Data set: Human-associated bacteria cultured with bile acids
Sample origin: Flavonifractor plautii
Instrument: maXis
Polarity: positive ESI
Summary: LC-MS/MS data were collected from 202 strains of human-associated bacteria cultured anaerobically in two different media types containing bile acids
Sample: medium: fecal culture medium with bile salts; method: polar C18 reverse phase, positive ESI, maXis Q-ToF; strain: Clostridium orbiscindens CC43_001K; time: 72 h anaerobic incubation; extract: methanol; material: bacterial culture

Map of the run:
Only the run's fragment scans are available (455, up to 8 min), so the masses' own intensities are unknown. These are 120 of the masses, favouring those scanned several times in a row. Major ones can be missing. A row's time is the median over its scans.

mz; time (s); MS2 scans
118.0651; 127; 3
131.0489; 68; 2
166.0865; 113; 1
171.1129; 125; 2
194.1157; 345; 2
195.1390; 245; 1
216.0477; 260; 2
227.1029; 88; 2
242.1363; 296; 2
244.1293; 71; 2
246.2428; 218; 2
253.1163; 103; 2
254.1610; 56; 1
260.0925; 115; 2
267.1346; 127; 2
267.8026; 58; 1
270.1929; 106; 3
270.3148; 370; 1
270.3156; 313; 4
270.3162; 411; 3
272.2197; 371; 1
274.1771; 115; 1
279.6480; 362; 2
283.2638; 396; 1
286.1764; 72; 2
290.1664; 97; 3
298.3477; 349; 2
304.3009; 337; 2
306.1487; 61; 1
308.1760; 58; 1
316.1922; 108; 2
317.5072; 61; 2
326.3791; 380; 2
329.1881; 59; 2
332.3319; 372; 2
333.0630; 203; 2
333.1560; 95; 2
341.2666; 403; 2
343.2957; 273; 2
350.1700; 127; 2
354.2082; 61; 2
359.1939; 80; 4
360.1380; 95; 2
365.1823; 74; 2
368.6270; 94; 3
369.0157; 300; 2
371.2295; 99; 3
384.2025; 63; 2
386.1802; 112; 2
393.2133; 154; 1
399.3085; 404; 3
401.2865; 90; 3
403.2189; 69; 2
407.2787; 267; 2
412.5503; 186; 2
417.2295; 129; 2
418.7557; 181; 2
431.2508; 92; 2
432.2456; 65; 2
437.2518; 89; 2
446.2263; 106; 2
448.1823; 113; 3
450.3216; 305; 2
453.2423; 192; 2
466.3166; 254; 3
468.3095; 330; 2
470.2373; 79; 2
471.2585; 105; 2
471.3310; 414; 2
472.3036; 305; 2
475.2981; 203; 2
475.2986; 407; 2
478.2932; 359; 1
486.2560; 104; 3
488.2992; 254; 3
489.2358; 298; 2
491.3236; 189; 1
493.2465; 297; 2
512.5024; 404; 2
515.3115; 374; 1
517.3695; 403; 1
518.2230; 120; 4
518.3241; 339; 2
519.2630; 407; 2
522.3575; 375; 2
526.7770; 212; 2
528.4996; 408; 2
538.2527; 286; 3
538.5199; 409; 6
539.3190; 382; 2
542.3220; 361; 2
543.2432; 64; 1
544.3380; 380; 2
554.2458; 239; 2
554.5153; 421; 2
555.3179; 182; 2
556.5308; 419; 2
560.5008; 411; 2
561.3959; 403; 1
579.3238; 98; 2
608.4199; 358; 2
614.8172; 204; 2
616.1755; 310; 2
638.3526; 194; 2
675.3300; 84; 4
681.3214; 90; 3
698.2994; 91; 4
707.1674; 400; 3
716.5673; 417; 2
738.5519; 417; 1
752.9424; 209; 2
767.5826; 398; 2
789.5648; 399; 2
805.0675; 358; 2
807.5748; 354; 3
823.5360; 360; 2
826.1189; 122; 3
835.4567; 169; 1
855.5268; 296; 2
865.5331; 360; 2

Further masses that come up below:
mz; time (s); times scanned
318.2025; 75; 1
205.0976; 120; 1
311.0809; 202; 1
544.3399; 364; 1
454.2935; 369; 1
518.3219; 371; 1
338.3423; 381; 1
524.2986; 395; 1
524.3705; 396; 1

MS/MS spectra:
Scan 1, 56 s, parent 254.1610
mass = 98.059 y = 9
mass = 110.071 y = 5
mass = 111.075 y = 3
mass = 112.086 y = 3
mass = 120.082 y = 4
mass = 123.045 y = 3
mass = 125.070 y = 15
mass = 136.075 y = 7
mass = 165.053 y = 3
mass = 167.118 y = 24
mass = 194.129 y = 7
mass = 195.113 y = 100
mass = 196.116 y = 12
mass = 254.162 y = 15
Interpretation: [M+H]+ of C11H19N5O2; a weak lead is Verpacamide A, NC(N)=NCCCC1NC(=O)C2CCCN2C1=O or something close to it. Confidence 0.66. Class: Carboxylic acids and derivatives.

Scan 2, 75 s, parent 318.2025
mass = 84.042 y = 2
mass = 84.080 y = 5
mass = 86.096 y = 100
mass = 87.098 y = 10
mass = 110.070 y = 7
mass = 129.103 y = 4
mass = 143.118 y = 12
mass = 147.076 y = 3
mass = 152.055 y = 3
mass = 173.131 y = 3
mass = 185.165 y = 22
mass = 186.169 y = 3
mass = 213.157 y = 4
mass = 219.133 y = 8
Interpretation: [M+H]+ of C14H27N3O5; a weak lead is Ile-Ser-Val, CCC(C)C(N)C(=O)NC(CO)C(=O)NC(C(=O)O)C(C)C or something close to it. Confidence 0.50. Class: Polypeptides.

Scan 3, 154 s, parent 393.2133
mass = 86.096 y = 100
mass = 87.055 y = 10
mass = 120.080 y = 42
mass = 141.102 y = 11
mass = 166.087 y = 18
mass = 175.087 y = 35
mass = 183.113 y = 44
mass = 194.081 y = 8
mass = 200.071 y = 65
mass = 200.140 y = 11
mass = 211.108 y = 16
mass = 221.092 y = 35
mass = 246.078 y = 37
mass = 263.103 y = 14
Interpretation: Fragment formulas: 200.071 C12H10NO2+, 183.113 C9H15N2O2+, 120.080 C8H10N+, 86.096 C5H12N+. [M+H]+ of C19H28N4O5; a weak lead is Leu-Asn-Phe, CC(C)CC(N)C(=O)NC(CC(N)=O)C(=O)NC(Cc1ccccc1)C(=O)O or something close to it. Confidence 0.52.
Possible structures for C19H28N4O5 [M+H]+ (probability):
- Leu-Asn-Phe, CC(C)CC(N)C(=O)NC(CC(N)=O)C(=O)NC(Cc1ccccc1)C(=O)O, p=30%
- Ile-Asn-Phe, CCC(C)C(N)C(=O)NC(CC(N)=O)C(=O)NC(Cc1ccccc1)C(=O)O, p=10%
- other, p=60%

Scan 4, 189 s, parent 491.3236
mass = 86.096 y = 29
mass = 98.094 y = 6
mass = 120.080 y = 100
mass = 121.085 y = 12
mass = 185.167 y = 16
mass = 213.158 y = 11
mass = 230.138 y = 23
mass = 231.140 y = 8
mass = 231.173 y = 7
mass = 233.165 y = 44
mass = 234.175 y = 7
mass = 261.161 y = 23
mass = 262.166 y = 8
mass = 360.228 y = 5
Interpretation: [M+H]+ of C26H42N4O5; a weak lead is CCC(C)C(NC(=O)C(NC(=O)C(CC(C)C)NC(=O)C(N)Cc1ccccc1)C(C)C)C(=O)O or something close to it. Confidence 0.52. Class: Polypeptides.
Possible structures for C26H42N4O5 [M+H]+ (probability):
- CCC(C)C(NC(=O)C(NC(=O)C(CC(C)C)NC(=O)C(N)Cc1ccccc1)C(C)C)C(=O)O, p=13%
- other, p=87%

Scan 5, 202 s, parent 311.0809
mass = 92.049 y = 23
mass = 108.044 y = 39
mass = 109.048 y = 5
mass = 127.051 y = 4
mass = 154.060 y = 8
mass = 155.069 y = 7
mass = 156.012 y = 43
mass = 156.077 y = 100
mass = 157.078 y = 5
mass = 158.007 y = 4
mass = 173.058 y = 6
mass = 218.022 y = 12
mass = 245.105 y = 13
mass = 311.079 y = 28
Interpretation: [M+H]+ of C12H14N4O4S, probably Sulfadimethoxine, COc1cc(NS(=O)(=O)c2ccc(N)cc2)nc(OC)n1. Confidence 0.79. Class: Benzene and substituted derivatives.
Possible structures for C12H14N4O4S [M+H]+ (probability):
- Sulfadimethoxine, COc1cc(NS(=O)(=O)c2ccc(N)cc2)nc(OC)n1, p=79%
- sulphamoprine, COc1cc(OC)nc(NS(=O)(=O)c2ccc(N)cc2)n1, p=9%
- Sulfadoxine, COc1ncnc(NS(=O)(=O)c2ccc(N)cc2)c1OC, p=5%
- other, p=7%

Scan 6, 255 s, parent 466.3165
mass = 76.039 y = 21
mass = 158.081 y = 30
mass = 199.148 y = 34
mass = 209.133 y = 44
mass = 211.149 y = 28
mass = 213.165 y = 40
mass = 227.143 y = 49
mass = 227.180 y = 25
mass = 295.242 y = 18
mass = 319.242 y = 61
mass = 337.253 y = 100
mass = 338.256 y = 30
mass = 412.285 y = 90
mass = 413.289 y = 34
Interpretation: Peaks explained: 412.285 C26H38NO3+, 337.253 C24H33O+. Level 2: glycocholic acid | C26H43NO6 | [M+H]+ | CC(CCC(O)=NCC(=O)O)C1CCC2C3C(O)CC4CC(O)CCC4(C)C3CC(O)C12C. Compound class: Lipids and lipid-like molecules > Steroids and steroid derivatives.

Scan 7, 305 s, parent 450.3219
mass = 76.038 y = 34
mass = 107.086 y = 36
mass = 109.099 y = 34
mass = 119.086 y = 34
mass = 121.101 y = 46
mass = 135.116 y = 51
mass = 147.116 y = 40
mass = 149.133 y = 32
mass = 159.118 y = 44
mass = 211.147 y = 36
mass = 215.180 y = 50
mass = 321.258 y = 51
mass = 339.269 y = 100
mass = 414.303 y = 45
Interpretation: glycodeoxycholic acid, CC(CCC(=O)NCC(=O)O)C1CCC2C3CCC4CC(O)CCC4(C)C3CC(O)C12C or a close isomer (C26H43NO5, [M+H]+). Confidence 0.98. Class: Steroids and steroid derivatives.
Possible structures for C26H43NO5 [M+H]+ (probability):
- glycodeoxycholic acid, CC(CCC(=O)NCC(=O)O)C1CCC2C3CCC4CC(O)CCC4(C)C3CC(O)C12C, p=44%
- other, p=56%

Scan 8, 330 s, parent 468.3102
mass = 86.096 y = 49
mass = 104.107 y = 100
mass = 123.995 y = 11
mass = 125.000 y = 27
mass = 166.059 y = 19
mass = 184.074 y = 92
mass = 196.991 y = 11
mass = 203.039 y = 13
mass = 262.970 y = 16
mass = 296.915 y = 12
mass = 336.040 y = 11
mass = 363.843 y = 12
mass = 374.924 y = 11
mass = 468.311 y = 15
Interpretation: [M+H]+ of LPC 14:0, C22H46NO7P (rule-based lipid annotation). Branching and the place of the chain on the backbone are not determined.

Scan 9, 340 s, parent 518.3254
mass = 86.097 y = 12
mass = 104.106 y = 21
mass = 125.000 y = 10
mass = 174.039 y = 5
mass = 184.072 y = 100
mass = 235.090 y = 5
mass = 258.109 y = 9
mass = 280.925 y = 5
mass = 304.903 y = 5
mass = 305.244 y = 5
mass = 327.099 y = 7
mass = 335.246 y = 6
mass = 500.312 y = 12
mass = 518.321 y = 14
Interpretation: Assigned ions: 500.312 C26H47NO6P+, 125.000 C2H6O4P+, 104.106 C5H14NO+, 86.097 C5H12N+. Level 3: LPC 18:3 | C26H48NO7P | [M+H]+.

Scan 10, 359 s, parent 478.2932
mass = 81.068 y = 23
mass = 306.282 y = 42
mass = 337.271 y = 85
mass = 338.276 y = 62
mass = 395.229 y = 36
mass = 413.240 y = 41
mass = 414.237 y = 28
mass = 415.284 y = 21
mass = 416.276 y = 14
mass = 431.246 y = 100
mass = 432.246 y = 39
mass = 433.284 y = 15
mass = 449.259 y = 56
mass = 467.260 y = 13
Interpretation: Lipid: LPE 18:2 (C23H44NO7P, [M+H]+). Double-bond position and branching are not determined.

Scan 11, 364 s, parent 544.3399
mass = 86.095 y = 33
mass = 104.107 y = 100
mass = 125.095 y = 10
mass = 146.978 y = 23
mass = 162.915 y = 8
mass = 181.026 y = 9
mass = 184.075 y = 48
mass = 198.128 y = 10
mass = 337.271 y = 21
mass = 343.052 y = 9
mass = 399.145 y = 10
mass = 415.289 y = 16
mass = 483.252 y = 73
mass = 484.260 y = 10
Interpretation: Peaks explained: 184.075 C12H10NO+, 104.107 C5H14NO+. Likely the lipid LPC 20:4 (C28H50NO7P, [M+H]+).

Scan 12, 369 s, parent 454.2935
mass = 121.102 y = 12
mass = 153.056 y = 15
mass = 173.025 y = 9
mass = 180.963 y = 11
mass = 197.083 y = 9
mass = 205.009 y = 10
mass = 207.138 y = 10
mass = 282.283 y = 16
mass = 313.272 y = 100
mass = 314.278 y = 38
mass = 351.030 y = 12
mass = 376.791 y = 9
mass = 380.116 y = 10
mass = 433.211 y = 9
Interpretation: [M+H]+ of LPE 16:0, C21H44NO7P (rule-based lipid annotation). The spectrum gives chain length, not branching or attachment site.

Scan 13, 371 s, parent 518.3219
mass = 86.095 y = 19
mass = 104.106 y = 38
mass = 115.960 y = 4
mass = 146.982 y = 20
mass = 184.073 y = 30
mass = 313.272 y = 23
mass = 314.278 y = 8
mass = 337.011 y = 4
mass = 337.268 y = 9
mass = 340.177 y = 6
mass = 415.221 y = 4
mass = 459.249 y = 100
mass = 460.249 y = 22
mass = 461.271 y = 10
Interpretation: Likely the lipid LPC 16:0 (C24H50NO7P, [M+Na]+). This scan alone may not settle the call. Confidence 0.70.

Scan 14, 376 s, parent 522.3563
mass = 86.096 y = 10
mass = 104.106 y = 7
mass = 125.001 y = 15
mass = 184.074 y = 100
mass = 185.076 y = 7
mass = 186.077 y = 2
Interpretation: Level 3: LPC 18:1 | C26H52NO7P | [M+H]+.

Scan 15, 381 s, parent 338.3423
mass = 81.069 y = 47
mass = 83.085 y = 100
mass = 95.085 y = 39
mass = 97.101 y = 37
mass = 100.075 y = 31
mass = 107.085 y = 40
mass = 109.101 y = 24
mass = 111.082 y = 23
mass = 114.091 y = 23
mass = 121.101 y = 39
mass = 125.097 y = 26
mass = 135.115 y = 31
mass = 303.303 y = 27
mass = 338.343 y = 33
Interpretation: A weak lead: FA 22:1 amide, C22H43NO, [M+H]+. Confidence 0.52.

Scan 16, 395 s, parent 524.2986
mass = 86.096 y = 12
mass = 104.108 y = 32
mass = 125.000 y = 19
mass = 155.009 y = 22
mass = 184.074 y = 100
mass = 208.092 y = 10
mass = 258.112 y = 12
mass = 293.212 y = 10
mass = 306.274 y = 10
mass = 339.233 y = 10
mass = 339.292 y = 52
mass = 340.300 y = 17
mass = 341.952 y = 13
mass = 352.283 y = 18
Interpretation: A weak lead: LPS 18:1, C24H46NO9P, [M+H]+. Confidence 0.56.

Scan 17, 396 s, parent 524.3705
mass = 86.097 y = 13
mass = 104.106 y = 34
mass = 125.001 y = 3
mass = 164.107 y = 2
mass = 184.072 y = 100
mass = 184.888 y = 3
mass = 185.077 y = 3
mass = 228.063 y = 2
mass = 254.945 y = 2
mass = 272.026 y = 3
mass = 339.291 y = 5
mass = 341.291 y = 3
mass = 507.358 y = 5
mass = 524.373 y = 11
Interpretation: Peaks explained: 184.072 C5H15NO4P+, 104.106 C5H14NO+, 86.097 C5H12N+. [M+H]+ of LPC 18:0, C26H54NO7P (rule-based lipid annotation).

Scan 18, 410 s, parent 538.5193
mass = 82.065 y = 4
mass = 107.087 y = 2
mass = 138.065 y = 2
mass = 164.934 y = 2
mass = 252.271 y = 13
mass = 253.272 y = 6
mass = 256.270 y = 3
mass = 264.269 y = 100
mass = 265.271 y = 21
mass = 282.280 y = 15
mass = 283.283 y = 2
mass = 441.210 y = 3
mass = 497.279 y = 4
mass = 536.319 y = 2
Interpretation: [M+H]+ of Cer 18:1;O2/16:0, C34H67NO3 (rule-based lipid annotation).

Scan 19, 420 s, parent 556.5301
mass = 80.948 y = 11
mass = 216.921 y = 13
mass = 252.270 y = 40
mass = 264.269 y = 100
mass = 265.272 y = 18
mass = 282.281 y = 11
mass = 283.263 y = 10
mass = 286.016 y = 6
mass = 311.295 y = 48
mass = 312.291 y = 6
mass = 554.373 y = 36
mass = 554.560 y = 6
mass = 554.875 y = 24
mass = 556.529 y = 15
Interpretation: Likely the lipid Cer 34:0;O3 (C34H69NO4, [M+H]+). Confidence 0.78.

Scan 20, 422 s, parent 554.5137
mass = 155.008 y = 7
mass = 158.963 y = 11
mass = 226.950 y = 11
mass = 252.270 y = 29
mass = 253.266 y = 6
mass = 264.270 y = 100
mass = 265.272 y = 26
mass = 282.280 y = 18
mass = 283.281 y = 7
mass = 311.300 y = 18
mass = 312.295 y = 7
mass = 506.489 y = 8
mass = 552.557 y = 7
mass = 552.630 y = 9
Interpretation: Likely the lipid Cer 34:1;O3 (C34H67NO4, [M+H]+). Confidence 0.76.

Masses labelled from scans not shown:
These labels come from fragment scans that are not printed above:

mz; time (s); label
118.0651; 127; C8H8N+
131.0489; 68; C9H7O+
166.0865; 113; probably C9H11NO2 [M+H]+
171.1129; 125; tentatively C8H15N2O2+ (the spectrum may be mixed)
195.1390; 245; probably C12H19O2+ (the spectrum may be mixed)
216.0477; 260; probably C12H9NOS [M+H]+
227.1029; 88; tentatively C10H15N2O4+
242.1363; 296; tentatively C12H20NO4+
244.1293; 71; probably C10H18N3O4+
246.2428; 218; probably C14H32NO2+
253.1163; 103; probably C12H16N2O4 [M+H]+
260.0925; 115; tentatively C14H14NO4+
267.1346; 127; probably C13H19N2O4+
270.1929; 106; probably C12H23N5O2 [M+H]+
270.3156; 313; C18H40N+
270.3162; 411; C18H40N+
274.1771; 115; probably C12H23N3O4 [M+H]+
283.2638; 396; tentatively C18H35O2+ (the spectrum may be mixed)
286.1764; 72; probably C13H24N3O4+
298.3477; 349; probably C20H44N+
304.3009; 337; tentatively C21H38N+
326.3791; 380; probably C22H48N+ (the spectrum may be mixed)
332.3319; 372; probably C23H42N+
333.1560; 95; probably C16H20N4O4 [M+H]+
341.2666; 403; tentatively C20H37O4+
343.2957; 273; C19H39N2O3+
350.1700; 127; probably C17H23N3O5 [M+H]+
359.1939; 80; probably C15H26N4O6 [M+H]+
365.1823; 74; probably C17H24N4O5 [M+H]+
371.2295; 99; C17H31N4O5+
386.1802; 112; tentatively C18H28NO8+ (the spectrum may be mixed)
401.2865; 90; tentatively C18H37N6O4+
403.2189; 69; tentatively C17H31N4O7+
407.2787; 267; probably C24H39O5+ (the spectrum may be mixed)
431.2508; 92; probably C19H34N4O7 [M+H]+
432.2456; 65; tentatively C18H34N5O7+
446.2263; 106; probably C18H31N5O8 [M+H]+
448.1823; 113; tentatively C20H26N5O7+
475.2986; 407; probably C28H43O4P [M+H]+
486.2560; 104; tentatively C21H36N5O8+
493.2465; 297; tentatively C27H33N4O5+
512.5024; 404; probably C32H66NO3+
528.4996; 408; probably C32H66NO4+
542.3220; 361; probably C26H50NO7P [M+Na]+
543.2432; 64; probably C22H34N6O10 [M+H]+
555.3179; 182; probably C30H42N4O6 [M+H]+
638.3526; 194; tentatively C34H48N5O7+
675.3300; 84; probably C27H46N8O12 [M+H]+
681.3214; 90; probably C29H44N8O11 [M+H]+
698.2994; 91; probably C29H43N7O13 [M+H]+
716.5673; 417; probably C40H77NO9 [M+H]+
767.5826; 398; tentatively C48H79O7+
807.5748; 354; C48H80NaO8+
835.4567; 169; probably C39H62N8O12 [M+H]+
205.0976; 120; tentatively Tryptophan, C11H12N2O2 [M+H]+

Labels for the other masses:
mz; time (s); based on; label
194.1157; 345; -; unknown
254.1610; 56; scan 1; tentatively Verpacamide A or an isomer, C11H19N5O2 [M+H]+
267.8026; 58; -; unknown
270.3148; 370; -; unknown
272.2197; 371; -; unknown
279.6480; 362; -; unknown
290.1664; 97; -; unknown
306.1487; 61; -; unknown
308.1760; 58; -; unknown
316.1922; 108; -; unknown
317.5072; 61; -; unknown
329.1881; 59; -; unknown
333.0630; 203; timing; probably [M+Na]+ of the molecule that gives 311.0809 (likely Sulfadimethoxine), often an added standard
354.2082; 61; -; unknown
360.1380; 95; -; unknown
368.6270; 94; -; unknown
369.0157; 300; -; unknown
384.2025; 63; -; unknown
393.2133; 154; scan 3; tentatively Leu-Asn-Phe or an isomer, C19H28N4O5 [M+H]+
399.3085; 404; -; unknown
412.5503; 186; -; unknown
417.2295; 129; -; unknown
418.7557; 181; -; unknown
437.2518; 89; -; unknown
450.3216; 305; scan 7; glycodeoxycholic acid or an isomer, C26H43NO5 [M+H]+
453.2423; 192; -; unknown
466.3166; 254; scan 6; putatively glycocholic acid, C26H43NO6 [M+H]+
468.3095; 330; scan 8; LPC 14:0, C22H46NO7P [M+H]+
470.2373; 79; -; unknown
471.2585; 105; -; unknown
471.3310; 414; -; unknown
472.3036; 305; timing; probably [M+Na]+ of the molecule that gives 450.3216 (glycodeoxycholic acid or an isomer)
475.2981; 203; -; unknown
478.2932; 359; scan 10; LPE 18:2, C23H44NO7P [M+H]+
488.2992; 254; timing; probably [M+Na]+ of the molecule that gives 466.3166 (putatively glycocholic acid)
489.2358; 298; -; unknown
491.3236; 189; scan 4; tentatively CCC(C)C(NC(=O)C(NC(=O)C(CC(C)C)NC(=O)C(N)Cc1ccccc1)C(C)C)C(=O)O or an isomer, C26H42N4O5 [M+H]+
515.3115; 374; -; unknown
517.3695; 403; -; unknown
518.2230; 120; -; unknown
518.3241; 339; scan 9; LPC 18:3, C26H48NO7P [M+H]+
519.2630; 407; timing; probably [M+2Na-H]+ of the molecule that gives 475.2986 (C28H43O4P)
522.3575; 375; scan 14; LPC 18:1, C26H52NO7P [M+H]+
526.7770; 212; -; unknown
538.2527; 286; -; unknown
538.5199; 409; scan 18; Cer 18:1;O2/16:0, C34H67NO3 [M+H]+
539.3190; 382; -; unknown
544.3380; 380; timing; probably [M+Na]+ of the molecule that gives 522.3575 (LPC 18:1)
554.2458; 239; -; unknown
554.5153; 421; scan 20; likely Cer 34:1;O3, C34H67NO4 [M+H]+
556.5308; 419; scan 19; likely Cer 34:0;O3, C34H69NO4 [M+H]+
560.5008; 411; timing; probably [M+Na]+ of the molecule that gives 538.5199 (Cer 18:1;O2/16:0)
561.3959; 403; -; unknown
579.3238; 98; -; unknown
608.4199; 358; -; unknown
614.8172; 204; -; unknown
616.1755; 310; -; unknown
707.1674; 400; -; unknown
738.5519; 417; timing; probably [M+Na]+ of the molecule that gives 716.5673 (C40H77NO9)
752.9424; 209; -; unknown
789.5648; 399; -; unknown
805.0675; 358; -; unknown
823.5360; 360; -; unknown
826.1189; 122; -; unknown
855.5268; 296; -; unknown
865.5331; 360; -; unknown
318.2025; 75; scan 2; tentatively Ile-Ser-Val or an isomer, C14H27N3O5 [M+H]+
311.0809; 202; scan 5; likely Sulfadimethoxine, C12H14N4O4S [M+H]+, often an added standard
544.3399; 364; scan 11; likely LPC 20:4, C28H50NO7P [M+H]+
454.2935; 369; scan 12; LPE 16:0, C21H44NO7P [M+H]+
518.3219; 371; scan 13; likely LPC 16:0, C24H50NO7P [M+Na]+
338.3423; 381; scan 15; tentatively FA 22:1 amide, C22H43NO [M+H]+, usually a lab contaminant
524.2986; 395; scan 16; tentatively LPS 18:1, C24H46NO9P [M+H]+
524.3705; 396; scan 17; LPC 18:0, C26H54NO7P [M+H]+

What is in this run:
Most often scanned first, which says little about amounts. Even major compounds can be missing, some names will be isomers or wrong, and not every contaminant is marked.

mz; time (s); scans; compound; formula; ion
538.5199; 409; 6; Cer 18:1;O2/16:0; C34H67NO3; [M+H]+
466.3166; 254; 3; putatively glycocholic acid; C26H43NO6; [M+H]+
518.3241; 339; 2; LPC 18:3; C26H48NO7P; [M+H]+
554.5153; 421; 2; likely Cer 34:1;O3; C34H67NO4; [M+H]+
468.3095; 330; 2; LPC 14:0; C22H46NO7P; [M+H]+
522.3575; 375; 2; LPC 18:1; C26H52NO7P; [M+H]+
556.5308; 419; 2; likely Cer 34:0;O3; C34H69NO4; [M+H]+
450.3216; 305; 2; glycodeoxycholic acid or an isomer; C26H43NO5; [M+H]+
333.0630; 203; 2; likely Sulfadimethoxine, often an added standard; C12H14N4O4S; probably [M+Na]+
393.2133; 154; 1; tentatively Leu-Asn-Phe or an isomer; C19H28N4O5; [M+H]+
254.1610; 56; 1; tentatively Verpacamide A or an isomer; C11H19N5O2; [M+H]+
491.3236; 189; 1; tentatively CCC(C)C(NC(=O)C(NC(=O)C(CC(C)C)NC(=O)C(N)Cc1ccccc1)C(C)C)C(=O)O or an isomer; C26H42N4O5; [M+H]+
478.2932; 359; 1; LPE 18:2; C23H44NO7P; [M+H]+
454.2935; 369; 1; LPE 16:0; C21H44NO7P; [M+H]+
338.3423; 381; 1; tentatively FA 22:1 amide, usually a lab contaminant; C22H43NO; [M+H]+
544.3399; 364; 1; likely LPC 20:4; C28H50NO7P; [M+H]+
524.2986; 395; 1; tentatively LPS 18:1; C24H46NO9P; [M+H]+
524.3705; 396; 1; LPC 18:0; C26H54NO7P; [M+H]+
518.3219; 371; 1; likely LPC 16:0; C24H50NO7P; [M+Na]+
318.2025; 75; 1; tentatively Ile-Ser-Val or an isomer; C14H27N3O5; [M+H]+
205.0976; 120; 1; tentatively Tryptophan; C11H12N2O2; [M+H]+